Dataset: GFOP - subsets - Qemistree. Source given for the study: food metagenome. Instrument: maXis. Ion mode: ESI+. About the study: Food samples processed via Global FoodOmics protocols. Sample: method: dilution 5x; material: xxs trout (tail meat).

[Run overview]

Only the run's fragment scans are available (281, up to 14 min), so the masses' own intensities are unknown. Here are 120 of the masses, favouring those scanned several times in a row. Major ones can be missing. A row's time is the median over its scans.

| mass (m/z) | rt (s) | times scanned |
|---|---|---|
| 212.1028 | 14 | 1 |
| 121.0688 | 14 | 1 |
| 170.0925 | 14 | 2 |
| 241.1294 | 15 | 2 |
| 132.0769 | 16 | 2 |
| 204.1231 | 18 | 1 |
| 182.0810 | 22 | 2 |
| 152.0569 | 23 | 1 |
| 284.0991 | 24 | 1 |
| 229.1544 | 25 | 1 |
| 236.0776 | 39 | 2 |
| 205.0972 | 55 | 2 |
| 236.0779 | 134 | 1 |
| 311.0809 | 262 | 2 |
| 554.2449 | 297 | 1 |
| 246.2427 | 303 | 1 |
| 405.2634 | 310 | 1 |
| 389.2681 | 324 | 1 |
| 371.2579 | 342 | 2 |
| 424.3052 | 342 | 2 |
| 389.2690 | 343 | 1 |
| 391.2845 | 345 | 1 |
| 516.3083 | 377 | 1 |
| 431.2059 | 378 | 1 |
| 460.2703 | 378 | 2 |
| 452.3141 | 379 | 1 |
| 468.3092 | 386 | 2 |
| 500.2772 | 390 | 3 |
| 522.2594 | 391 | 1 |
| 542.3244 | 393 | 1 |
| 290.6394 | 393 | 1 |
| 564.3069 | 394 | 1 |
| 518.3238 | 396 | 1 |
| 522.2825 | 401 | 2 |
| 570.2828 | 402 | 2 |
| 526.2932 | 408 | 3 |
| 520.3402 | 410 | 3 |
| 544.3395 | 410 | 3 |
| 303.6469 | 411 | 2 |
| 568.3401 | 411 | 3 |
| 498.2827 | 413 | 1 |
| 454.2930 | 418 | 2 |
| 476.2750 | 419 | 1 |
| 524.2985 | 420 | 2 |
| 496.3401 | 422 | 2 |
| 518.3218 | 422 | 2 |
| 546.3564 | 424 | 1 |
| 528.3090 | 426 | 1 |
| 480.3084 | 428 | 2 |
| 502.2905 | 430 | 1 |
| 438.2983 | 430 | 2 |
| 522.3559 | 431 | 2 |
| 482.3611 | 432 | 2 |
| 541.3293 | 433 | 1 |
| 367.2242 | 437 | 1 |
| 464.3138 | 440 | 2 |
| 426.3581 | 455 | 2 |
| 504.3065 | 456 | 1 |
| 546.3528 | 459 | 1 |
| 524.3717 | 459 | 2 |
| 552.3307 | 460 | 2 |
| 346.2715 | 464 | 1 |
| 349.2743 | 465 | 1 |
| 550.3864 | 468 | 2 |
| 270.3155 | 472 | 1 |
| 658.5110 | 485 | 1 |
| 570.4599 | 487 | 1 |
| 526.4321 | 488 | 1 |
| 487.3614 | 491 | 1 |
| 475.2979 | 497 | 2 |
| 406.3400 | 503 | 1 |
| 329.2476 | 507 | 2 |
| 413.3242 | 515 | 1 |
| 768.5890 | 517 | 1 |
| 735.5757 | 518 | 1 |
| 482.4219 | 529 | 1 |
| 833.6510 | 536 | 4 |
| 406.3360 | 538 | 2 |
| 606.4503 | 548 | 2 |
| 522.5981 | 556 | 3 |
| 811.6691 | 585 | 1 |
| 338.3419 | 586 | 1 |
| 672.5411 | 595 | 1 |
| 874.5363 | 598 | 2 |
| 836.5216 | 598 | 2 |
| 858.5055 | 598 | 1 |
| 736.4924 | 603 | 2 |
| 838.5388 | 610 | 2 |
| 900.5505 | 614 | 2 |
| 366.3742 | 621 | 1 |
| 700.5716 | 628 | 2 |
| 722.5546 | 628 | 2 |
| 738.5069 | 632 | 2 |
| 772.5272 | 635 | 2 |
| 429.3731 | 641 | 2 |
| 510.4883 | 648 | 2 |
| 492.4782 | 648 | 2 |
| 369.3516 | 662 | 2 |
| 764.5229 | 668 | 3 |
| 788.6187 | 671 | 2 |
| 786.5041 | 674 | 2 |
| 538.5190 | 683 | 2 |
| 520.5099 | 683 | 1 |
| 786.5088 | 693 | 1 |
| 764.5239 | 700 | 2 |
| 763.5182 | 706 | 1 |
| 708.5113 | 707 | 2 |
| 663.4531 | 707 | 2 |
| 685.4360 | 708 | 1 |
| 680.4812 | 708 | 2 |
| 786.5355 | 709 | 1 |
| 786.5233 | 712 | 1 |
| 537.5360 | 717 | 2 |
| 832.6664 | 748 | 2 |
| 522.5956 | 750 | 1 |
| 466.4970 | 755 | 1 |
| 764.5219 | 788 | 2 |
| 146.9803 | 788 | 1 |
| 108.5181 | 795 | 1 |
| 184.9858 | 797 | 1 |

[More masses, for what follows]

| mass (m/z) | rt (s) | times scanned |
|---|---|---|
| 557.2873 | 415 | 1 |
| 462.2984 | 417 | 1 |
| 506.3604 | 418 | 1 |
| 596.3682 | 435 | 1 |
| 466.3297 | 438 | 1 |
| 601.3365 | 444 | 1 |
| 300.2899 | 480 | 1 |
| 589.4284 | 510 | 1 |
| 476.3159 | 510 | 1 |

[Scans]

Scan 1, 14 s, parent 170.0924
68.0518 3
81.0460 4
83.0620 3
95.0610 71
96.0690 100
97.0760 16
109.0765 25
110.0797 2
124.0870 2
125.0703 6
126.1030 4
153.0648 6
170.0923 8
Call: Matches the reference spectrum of 3-methylhistidine. Formula C7H11N3O2, ion [M+H]+, structure Cn1cncc1CC(N)C(=O)O. Class: Carboxylic acids and derivatives.
Peaks: 95.0610 = C5H7N2+ (loss of C2H5NO2) | 97.0760 = C5H9N2+ (loss of C2H3NO2) | 109.0765 = C6H9N2+ (loss of CH3NO2) | 125.0703 = C6H9N2O+ (loss of CH3NO) | 126.1030 = C6H12N3+ (loss of CO2) | 170.0923 = precursor

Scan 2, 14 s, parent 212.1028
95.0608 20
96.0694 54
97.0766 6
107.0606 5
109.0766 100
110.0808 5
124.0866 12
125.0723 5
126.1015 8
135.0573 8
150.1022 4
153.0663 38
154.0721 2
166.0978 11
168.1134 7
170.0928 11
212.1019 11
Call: [M+H]+ of C9H13N3O3, probably N-Acetyl-3-methylhistidine, CC(=O)NC(Cc1cncn1C)C(=O)O. Estimated probability 0.78. Class: Carboxylic acids and derivatives.
Peaks: 95.0608 = C5H7N2+ | 97.0766 = C5H9N2+ | 107.0606 = C6H7N2+ | 109.0766 = C6H9N2+ | 124.0866 = C6H10N3+ (loss of C3H4O3) | 153.0663 = C7H9N2O2+ (loss of C2H5NO) | 166.0978 = C8H12N3O+ (loss of CH2O2) | 168.1134 = C8H14N3O+ (loss of CO2) | 170.0928 = C7H12N3O2+ (loss of C2H2O) | 212.1019 = precursor
Ranked candidates for C9H13N3O3 [M+H]+: N-Acetyl-3-methylhistidine, CC(=O)NC(Cc1cncn1C)C(=O)O 78% | N-Acetyl-1-methyl-histidine, CC(=O)NC(Cc1cn(C)cn1)C(=O)O 3% | none of these 19%

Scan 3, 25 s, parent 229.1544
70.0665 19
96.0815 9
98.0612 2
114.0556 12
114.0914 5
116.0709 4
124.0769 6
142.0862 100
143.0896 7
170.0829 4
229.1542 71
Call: [M]+ of C11H21N2O3; best candidate, uncertain: Tmap, CC(C(=O)N1CCCC1C(=O)[O-])[N+](C)(C)C. Estimated probability 0.69.
Peaks: 96.0815 = C6H10N+ | 114.0556 = C5H8NO2+ | 114.0914 = C6H12NO+ | 116.0709 = C5H10NO2+ | 142.0862 = C7H12NO2+ (loss of C4H9NO) | 229.1542 = precursor
Ranked candidates: Tmap, CC(C(=O)N1CCCC1C(=O)[O-])[N+](C)(C)C as [M]+ 69% | C[N+](C)(C)CCC(=O)N1CCCC1C(=O)O as [M]+ (in silico) 3% | none of these 28%

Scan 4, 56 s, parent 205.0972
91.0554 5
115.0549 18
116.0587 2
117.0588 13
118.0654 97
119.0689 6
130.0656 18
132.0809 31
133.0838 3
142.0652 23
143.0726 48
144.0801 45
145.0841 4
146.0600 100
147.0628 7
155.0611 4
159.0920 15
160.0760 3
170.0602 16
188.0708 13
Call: Neutral formula C11H12N2O2 ([M+H]+); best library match Tryptophan, SMILES NC(Cc1c[nH]c2ccccc12)C(=O)O.
Peaks: 115.0549 = C9H7+ (loss of C2H6N2O2) | 118.0654 = C8H8N+ (loss of C3H5NO2) | 130.0656 = C9H8N+ indolylmethyl (quinolinium) | 132.0809 = C9H10N+ (loss of C2H3NO2) | 142.0652 = C10H8N+ (loss of CH5NO2) | 143.0726 = C10H9N+• | 144.0801 = C10H10N+ (loss of CH3NO2) | 146.0600 = C9H8NO+ (loss of C2H5NO) | 159.0920 = C10H11N2+ tryptophan immonium | 170.0602 = C11H8NO+ (loss of H2O + NH3) | 188.0708 = C11H10NO2+ (loss of NH3)

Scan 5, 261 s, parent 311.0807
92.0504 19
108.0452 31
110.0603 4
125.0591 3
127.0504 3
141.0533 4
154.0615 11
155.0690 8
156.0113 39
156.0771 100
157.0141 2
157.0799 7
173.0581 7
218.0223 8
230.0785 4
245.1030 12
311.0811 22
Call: [M+H]+ of C12H14N4O4S, probably Sulfadimethoxine, COc1cc(NS(=O)(=O)c2ccc(N)cc2)nc(OC)n1. Estimated probability 0.79. Class: Benzene and substituted derivatives.
Peaks: 92.0504 = C6H6N+ | 108.0452 = C6H6NO+ | 154.0615 = C6H8N3O2+ | 156.0113 = C6H6NO2S+ | 156.0771 = C6H10N3O2+ | 218.0223 = C6H8N3O4S+ (loss of C6H7N) | 245.1030 = C12H13N4O2+ (loss of H2O2S) | 311.0811 = precursor
Ranked candidates for C12H14N4O4S [M+H]+: Sulfadimethoxine, COc1cc(NS(=O)(=O)c2ccc(N)cc2)nc(OC)n1 79% | sulphamoprine, COc1cc(OC)nc(NS(=O)(=O)c2ccc(N)cc2)n1 9% | Sulfadoxine, COc1ncnc(NS(=O)(=O)c2ccc(N)cc2)c1OC 5% | none of these 7%

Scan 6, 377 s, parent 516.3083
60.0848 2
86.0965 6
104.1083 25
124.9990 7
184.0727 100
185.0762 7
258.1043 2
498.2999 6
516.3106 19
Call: Lipid: LPC 18:4 (C26H46NO7P, [M+H]+).
Peaks: 86.0965 = C5H12N+ | 124.9990 = C2H6O4P+ | 498.2999 = C26H45NO6P+ (loss of H2O) | 516.3106 = precursor

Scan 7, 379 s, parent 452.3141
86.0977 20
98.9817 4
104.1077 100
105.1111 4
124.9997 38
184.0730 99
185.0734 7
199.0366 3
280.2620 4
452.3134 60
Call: A weak lead: LPC O-14:1, C22H46NO6P, [M+H]+. Estimated probability 0.57.
Peaks: 104.1077 = C5H14NO+ | 124.9997 = C2H6O4P+ | 452.3134 = precursor

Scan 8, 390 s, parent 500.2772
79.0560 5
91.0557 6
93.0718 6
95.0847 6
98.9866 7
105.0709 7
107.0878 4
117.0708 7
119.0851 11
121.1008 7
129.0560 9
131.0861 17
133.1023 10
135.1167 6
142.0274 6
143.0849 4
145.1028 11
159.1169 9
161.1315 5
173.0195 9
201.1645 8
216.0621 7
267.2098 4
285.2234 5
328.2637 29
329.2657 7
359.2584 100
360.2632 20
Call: lysophosphatidylethanolamine; LPE 20:5; C25H42NO7P; [M+H]+.
Peaks: 95.0847 = C7H11+ | 105.0709 = C8H9+ | 117.0708 = C9H9+ | 119.0851 = C9H11+ | 121.1008 = C9H13+ | 131.0861 = C10H11+ | 133.1023 = C10H13+ | 135.1167 = C10H15+ | 142.0274 = C2H9NO4P+ | 143.0849 = C11H11+ | 159.1169 = C12H15+ | 201.1645 = C15H21+ | 328.2637 = C22H34NO+ | 359.2584 = C23H35O3+

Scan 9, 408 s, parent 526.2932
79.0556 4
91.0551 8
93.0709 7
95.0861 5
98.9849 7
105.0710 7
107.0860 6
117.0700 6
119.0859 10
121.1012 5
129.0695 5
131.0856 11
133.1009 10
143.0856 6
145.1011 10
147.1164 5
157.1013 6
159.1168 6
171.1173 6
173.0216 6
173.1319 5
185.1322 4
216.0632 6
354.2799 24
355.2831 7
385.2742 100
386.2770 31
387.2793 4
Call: [M+H]+ of LPE 22:6, C27H44NO7P (rule-based lipid annotation). The chain is known only by its carbons and double bonds.
Peaks: 91.0551 = C7H7+ | 93.0709 = C7H9+ | 95.0861 = C7H11+ | 98.9849 = H4O4P+ | 105.0710 = C8H9+ | 107.0860 = C8H11+ | 117.0700 = C9H9+ | 119.0859 = C9H11+ | 121.1012 = C9H13+ | 129.0695 = C10H9+ | 131.0856 = C10H11+ | 133.1009 = C10H13+ | 143.0856 = C11H11+ | 145.1011 = C11H13+ | 147.1164 = C11H15+ | 157.1013 = C12H13+ | 159.1168 = C12H15+ | 171.1173 = C13H15+ | 173.0216 = C3H10O6P+ | 173.1319 = C13H17+ | 185.1322 = C14H17+ | 216.0632 = C5H15NO6P+ | 354.2799 = C24H36NO+ | 385.2742 = C25H37O3+

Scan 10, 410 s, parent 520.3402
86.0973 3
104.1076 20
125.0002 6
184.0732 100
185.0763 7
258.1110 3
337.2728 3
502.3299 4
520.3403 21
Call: Level 3: LPC 18:2 | C26H50NO7P | [M+H]+.
Peaks: 104.1076 = C5H14NO+ | 125.0002 = C2H6O4P+ | 502.3299 = C26H49NO6P+ (loss of H2O) | 520.3403 = precursor

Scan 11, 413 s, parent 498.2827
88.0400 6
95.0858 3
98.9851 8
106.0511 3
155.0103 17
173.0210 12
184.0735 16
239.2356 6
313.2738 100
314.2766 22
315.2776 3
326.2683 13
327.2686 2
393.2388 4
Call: Probably LPS 16:0, C22H44NO9P, as [M+H]+. Estimated probability 0.76.
Peaks: 88.0400 = C3H6NO2+ | 98.9851 = H4O4P+ | 155.0103 = C3H8O5P+ | 173.0210 = C3H10O6P+ | 313.2738 = C19H37O3+ | 326.2683 = C19H36NO3+

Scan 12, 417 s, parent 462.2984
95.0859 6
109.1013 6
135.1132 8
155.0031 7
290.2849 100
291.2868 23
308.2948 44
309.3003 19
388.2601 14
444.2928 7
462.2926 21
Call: Probably LPE O-18:3, C23H44NO6P, as [M+H]+. Estimated probability 0.88.
Peaks: 95.0859 = C7H11+ | 109.1013 = C8H13+ | 290.2849 = C20H36N+ | 308.2948 = C20H38NO+

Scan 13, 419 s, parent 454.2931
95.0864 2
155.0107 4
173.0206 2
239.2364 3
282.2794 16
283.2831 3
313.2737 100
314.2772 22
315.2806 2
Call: [M+H]+ of LPE 16:0, C21H44NO7P (rule-based lipid annotation).
Peaks: 155.0107 = C3H8O5P+ | 282.2794 = C18H36NO+ | 313.2737 = C19H37O3+

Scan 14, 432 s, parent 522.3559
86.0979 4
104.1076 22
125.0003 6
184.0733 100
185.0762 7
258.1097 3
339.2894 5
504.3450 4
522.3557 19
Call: Level 3: LPC 18:1 | C26H52NO7P | [M+H]+.
Peaks: 104.1076 = C5H14NO+ | 125.0003 = C2H6O4P+ | 339.2894 = C21H39O3+ | 504.3450 = C26H51NO6P+ (loss of H2O) | 522.3557 = precursor

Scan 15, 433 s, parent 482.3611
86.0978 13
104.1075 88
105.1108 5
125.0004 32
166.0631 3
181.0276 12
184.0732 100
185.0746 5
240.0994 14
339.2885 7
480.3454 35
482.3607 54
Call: C24H52NO6P, [M+H]+: LPC O-16:0 or an isomer (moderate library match). (ether lysophosphatidylcholine).
Peaks: 104.1075 = C5H14NO+ | 125.0004 = C2H6O4P+ | 166.0631 = C5H13NO3P+ | 482.3607 = precursor

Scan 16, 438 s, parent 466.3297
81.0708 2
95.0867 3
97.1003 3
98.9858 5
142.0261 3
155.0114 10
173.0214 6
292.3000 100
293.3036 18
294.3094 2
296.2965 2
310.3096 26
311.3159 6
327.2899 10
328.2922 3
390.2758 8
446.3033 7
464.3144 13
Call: Probably LPE O-18:1, C23H48NO6P, as [M+H]+. Estimated probability 0.89.
Peaks: 155.0114 = C3H8O5P+ | 173.0214 = C3H10O6P+ | 292.3000 = C20H38N+ | 327.2899 = C20H39O3+

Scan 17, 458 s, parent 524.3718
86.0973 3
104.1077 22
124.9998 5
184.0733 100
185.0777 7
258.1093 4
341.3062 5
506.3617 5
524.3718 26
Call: lysophosphatidylcholine; LPC 18:0; C26H54NO7P; [M+H]+. The spectrum gives chain length, not branching or attachment site.
Peaks: 104.1077 = C5H14NO+ | 124.9998 = C2H6O4P+ | 341.3062 = C21H41O3+ | 506.3617 = C26H53NO6P+ (loss of H2O) | 524.3718 = precursor

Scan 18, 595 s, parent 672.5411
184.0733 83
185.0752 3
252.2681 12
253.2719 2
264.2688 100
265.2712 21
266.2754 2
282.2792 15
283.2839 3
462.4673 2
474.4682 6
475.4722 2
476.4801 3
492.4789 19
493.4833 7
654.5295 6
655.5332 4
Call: HexCer 18:1;O2/14:0, C38H73NO8, [M+H]+; hexosylceramide by its class-specific fragments.
Peaks: 252.2681 = C17H34N+ | 264.2688 = C18H34N+ | 282.2792 = C18H36NO+ | 474.4682 = C32H60NO+ | 492.4789 = C32H62NO2+ | 654.5295 = C38H72NO7+ (loss of H2O)

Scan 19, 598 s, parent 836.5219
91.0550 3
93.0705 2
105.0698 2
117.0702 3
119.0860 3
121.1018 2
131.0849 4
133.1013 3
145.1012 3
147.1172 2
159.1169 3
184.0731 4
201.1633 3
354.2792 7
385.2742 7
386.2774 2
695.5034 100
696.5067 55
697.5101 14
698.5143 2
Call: Lipid: PE 44:12 (C49H74NO8P, [M+H]+).
Peaks: 131.0849 = C10H11+ | 354.2792 = C24H36NO+ | 385.2742 = C25H37O3+ | 695.5034 = C47H67O4+

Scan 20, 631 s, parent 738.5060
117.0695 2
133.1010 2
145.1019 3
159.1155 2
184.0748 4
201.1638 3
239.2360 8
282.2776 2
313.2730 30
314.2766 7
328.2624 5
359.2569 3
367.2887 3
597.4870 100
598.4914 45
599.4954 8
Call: Fragments are those of a phosphatidylethanolamine. Mass fits PE 36:5, C41H72NO8P, as [M+H]+.
Peaks: 313.2730 = C19H37O3+

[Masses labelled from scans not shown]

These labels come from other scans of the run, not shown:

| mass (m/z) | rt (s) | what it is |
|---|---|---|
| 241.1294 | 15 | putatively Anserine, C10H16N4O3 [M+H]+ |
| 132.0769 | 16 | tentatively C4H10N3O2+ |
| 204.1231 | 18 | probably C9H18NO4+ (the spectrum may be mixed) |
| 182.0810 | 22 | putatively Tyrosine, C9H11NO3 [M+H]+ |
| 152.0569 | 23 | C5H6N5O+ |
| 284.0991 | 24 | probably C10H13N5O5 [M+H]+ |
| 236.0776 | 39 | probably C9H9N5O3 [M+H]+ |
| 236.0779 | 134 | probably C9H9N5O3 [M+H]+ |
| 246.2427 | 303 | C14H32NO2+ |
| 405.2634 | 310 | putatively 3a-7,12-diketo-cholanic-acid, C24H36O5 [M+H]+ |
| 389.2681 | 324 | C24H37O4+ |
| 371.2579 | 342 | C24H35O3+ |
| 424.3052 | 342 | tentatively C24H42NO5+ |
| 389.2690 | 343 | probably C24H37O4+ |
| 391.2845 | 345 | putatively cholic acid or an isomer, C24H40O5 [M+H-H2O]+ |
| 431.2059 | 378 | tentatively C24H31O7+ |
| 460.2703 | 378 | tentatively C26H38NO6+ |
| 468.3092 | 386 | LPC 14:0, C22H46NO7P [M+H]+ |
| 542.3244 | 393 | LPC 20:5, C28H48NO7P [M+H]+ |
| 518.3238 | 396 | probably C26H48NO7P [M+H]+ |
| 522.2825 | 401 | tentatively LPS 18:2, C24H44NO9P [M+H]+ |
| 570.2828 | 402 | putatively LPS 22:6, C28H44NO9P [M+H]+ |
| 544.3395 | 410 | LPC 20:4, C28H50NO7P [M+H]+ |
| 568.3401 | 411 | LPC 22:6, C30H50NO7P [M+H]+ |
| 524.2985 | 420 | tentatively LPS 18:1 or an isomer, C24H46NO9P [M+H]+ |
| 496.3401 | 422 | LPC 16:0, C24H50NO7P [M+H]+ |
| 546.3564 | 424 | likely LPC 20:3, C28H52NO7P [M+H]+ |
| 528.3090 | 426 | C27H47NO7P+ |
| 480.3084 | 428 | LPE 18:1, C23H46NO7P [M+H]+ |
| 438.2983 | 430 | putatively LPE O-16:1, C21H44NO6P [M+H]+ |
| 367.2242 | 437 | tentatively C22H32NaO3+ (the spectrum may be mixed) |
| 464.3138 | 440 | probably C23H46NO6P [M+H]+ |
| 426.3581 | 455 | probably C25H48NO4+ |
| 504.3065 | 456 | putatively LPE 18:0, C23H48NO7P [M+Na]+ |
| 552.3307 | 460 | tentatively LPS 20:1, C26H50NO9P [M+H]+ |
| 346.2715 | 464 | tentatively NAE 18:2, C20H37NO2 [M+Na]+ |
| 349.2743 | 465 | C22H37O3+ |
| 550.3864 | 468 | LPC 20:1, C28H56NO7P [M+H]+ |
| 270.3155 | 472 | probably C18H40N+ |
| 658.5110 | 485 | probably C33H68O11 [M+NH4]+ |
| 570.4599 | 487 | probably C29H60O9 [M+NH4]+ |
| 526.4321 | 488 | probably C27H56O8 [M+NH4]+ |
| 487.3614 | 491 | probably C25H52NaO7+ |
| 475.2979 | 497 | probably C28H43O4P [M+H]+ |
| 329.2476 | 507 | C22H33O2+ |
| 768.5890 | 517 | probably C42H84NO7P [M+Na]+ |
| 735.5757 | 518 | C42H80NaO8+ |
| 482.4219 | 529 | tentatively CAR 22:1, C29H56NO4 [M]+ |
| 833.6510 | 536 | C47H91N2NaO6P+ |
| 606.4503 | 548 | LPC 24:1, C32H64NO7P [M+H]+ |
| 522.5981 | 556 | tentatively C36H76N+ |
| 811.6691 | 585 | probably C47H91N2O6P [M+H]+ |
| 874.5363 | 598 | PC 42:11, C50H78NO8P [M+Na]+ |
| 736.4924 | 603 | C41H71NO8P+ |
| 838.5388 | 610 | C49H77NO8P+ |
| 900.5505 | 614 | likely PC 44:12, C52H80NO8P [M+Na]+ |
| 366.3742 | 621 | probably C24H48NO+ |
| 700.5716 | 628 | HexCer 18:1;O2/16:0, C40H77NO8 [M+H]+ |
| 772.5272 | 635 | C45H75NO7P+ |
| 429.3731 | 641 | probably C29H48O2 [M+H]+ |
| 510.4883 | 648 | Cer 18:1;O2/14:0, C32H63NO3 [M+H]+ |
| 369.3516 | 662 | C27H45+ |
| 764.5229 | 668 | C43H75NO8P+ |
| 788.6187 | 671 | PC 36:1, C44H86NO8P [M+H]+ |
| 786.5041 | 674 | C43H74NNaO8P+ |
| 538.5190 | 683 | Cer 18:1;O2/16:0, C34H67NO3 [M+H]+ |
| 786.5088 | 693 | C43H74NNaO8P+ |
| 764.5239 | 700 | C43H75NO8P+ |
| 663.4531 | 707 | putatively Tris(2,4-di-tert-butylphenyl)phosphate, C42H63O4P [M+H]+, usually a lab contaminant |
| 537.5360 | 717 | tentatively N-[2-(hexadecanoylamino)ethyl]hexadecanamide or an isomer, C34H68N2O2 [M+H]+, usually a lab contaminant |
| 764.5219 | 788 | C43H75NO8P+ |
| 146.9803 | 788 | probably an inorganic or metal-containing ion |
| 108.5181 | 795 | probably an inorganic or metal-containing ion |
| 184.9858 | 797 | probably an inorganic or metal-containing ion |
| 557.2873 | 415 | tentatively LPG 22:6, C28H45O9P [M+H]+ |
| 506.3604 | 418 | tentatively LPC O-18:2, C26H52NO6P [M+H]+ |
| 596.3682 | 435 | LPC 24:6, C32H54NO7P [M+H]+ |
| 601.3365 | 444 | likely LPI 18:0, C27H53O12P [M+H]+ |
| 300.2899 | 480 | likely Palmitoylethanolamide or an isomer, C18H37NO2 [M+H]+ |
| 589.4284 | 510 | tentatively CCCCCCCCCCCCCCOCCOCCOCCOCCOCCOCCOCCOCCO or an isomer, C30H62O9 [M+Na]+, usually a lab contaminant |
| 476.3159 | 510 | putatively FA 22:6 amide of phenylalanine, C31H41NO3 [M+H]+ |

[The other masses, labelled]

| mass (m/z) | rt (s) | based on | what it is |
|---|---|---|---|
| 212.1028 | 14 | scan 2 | likely N-Acetyl-3-methylhistidine, C9H13N3O3 [M+H]+ |
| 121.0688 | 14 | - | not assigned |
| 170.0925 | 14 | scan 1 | putatively 3-methylhistidine, C7H11N3O2 [M+H]+ |
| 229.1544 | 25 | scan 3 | tentatively Tmap, C11H21N2O3 [M]+ |
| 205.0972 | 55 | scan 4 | putatively Tryptophan, C11H12N2O2 [M+H]+ |
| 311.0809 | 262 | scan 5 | likely Sulfadimethoxine, C12H14N4O4S [M+H]+, often an added standard |
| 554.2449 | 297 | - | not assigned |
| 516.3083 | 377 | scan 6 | LPC 18:4, C26H46NO7P [M+H]+ |
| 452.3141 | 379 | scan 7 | tentatively LPC O-14:1, C22H46NO6P [M+H]+ |
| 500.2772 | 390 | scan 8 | LPE 20:5, C25H42NO7P [M+H]+ |
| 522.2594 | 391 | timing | probably [M+Na]+ of the molecule that gives 500.2772 (LPE 20:5) |
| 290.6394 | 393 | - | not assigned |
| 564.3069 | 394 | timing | probably [M+Na]+ of the molecule that gives 542.3244 (LPC 20:5) |
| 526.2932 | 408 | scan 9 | LPE 22:6, C27H44NO7P [M+H]+ |
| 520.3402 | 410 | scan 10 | LPC 18:2, C26H50NO7P [M+H]+ |
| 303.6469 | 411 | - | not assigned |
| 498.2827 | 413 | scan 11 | likely LPS 16:0, C22H44NO9P [M+H]+ |
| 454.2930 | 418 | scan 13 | LPE 16:0, C21H44NO7P [M+H]+ |
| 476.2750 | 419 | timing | probably [M+Na]+ of the molecule that gives 454.2930 (LPE 16:0) |
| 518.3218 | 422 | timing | probably [M+Na]+ of the molecule that gives 496.3401 (LPC 16:0) |
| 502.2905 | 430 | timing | probably [M+Na]+ of the molecule that gives 480.3084 (LPE 18:1) |
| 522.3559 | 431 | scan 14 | LPC 18:1, C26H52NO7P [M+H]+ |
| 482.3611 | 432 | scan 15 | tentatively LPC O-16:0 or an isomer, C24H52NO6P [M+H]+ |
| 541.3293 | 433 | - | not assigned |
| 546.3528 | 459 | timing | probably [M+Na]+ of the molecule that gives 524.3717 (LPC 18:0) |
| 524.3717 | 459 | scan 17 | LPC 18:0, C26H54NO7P [M+H]+ |
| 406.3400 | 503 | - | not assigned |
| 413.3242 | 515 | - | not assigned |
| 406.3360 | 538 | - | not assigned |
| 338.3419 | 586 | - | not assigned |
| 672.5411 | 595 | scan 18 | HexCer 18:1;O2/14:0, C38H73NO8 [M+H]+ |
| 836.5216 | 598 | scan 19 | PE 44:12, C49H74NO8P [M+H]+ |
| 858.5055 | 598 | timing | probably [M+Na]+ of the molecule that gives 836.5216 (PE 44:12) |
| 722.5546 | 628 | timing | probably [M+Na]+ of the molecule that gives 700.5716 (HexCer 18:1;O2/16:0) |
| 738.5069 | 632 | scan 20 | PE 36:5, C41H72NO8P [M+H]+ |
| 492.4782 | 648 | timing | probably [M+H-H2O]+ of the molecule that gives 510.4883 (Cer 18:1;O2/14:0) |
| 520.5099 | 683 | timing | probably [M+H-H2O]+ of the molecule that gives 538.5190 (Cer 18:1;O2/16:0) |
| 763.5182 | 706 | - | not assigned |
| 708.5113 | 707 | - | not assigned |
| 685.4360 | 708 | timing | probably [M+Na]+ of the molecule that gives 663.4531 (putatively Tris(2,4-di-tert-butylphenyl)phosphate), usually a lab contaminant |
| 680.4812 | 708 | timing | probably [M+NH4]+ of the molecule that gives 663.4531 (putatively Tris(2,4-di-tert-butylphenyl)phosphate), usually a lab contaminant |
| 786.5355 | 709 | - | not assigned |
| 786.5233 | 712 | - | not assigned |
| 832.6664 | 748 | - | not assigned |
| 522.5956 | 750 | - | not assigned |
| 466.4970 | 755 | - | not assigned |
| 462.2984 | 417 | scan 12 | likely LPE O-18:3, C23H44NO6P [M+H]+ |
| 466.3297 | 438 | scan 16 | likely LPE O-18:1, C23H48NO6P [M+H]+ |

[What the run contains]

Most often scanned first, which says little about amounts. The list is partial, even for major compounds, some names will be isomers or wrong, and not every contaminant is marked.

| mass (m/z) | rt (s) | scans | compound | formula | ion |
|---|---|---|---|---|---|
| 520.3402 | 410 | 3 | LPC 18:2 | C26H50NO7P | [M+H]+ |
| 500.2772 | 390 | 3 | LPE 20:5 | C25H42NO7P | [M+H]+ |
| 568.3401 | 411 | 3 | LPC 22:6 | C30H50NO7P | [M+H]+ |
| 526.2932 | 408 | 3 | LPE 22:6 | C27H44NO7P | [M+H]+ |
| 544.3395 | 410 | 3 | LPC 20:4 | C28H50NO7P | [M+H]+ |
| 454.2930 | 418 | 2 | LPE 16:0 | C21H44NO7P | [M+H]+ |
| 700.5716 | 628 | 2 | HexCer 18:1;O2/16:0 | C40H77NO8 | [M+H]+ |
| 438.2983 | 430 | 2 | putatively LPE O-16:1 | C21H44NO6P | [M+H]+ |
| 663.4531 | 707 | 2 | putatively Tris(2,4-di-tert-butylphenyl)phosphate, usually a lab contaminant | C42H63O4P | [M+H]+ |
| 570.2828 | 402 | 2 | putatively LPS 22:6 | C28H44NO9P | [M+H]+ |
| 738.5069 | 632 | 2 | PE 36:5 | C41H72NO8P | [M+H]+ |
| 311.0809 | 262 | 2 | likely Sulfadimethoxine, often an added standard | C12H14N4O4S | [M+H]+ |
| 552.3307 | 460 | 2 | tentatively LPS 20:1 | C26H50NO9P | [M+H]+ |
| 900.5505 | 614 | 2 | likely PC 44:12 | C52H80NO8P | [M+Na]+ |
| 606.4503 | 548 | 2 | LPC 24:1 | C32H64NO7P | [M+H]+ |
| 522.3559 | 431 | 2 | LPC 18:1 | C26H52NO7P | [M+H]+ |
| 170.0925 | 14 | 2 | putatively 3-methylhistidine | C7H11N3O2 | [M+H]+ |
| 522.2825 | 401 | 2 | tentatively LPS 18:2 | C24H44NO9P | [M+H]+ |
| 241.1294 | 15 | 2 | putatively Anserine | C10H16N4O3 | [M+H]+ |
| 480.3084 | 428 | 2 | LPE 18:1 | C23H46NO7P | [M+H]+ |
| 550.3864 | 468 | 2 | LPC 20:1 | C28H56NO7P | [M+H]+ |
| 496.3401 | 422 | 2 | LPC 16:0 | C24H50NO7P | [M+H]+ |
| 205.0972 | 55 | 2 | putatively Tryptophan | C11H12N2O2 | [M+H]+ |
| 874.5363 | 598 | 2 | PC 42:11 | C50H78NO8P | [M+Na]+ |
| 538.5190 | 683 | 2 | Cer 18:1;O2/16:0 | C34H67NO3 | [M+H]+ |
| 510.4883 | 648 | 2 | Cer 18:1;O2/14:0 | C32H63NO3 | [M+H]+ |
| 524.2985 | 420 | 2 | tentatively LPS 18:1 or an isomer | C24H46NO9P | [M+H]+ |
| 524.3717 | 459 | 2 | LPC 18:0 | C26H54NO7P | [M+H]+ |
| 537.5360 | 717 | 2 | tentatively N-[2-(hexadecanoylamino)ethyl]hexadecanamide or an isomer, usually a lab contaminant | C34H68N2O2 | [M+H]+ |
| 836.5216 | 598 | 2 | PE 44:12 | C49H74NO8P | [M+H]+ |
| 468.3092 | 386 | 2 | LPC 14:0 | C22H46NO7P | [M+H]+ |
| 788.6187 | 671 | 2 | PC 36:1 | C44H86NO8P | [M+H]+ |
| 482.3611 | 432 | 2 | tentatively LPC O-16:0 or an isomer | C24H52NO6P | [M+H]+ |
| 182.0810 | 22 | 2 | putatively Tyrosine | C9H11NO3 | [M+H]+ |
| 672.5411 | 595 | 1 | HexCer 18:1;O2/14:0 | C38H73NO8 | [M+H]+ |
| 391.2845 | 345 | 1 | putatively cholic acid or an isomer | C24H40O5 | [M+H-H2O]+ |
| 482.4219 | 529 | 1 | tentatively CAR 22:1 | C29H56NO4 | [M]+ |
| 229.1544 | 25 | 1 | tentatively Tmap | C11H21N2O3 | [M]+ |
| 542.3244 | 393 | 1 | LPC 20:5 | C28H48NO7P | [M+H]+ |
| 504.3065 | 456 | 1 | putatively LPE 18:0 | C23H48NO7P | [M+Na]+ |
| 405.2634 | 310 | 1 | putatively 3a-7,12-diketo-cholanic-acid | C24H36O5 | [M+H]+ |
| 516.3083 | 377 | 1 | LPC 18:4 | C26H46NO7P | [M+H]+ |
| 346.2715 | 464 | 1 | tentatively NAE 18:2 | C20H37NO2 | [M+Na]+ |
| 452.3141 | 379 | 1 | tentatively LPC O-14:1 | C22H46NO6P | [M+H]+ |
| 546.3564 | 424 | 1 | likely LPC 20:3 | C28H52NO7P | [M+H]+ |
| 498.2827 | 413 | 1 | likely LPS 16:0 | C22H44NO9P | [M+H]+ |
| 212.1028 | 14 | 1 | likely N-Acetyl-3-methylhistidine | C9H13N3O3 | [M+H]+ |
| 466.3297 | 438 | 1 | likely LPE O-18:1 | C23H48NO6P | [M+H]+ |
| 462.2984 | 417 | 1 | likely LPE O-18:3 | C23H44NO6P | [M+H]+ |
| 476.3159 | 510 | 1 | putatively FA 22:6 amide of phenylalanine | C31H41NO3 | [M+H]+ |
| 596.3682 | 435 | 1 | LPC 24:6 | C32H54NO7P | [M+H]+ |
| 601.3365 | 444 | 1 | likely LPI 18:0 | C27H53O12P | [M+H]+ |
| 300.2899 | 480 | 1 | likely Palmitoylethanolamide or an isomer | C18H37NO2 | [M+H]+ |
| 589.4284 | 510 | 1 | tentatively CCCCCCCCCCCCCCOCCOCCOCCOCCOCCOCCOCCOCCO or an isomer, usually a lab contaminant | C30H62O9 | [M+Na]+ |
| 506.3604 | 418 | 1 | tentatively LPC O-18:2 | C26H52NO6P | [M+H]+ |
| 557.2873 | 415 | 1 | tentatively LPG 22:6 | C28H45O9P | [M+H]+ |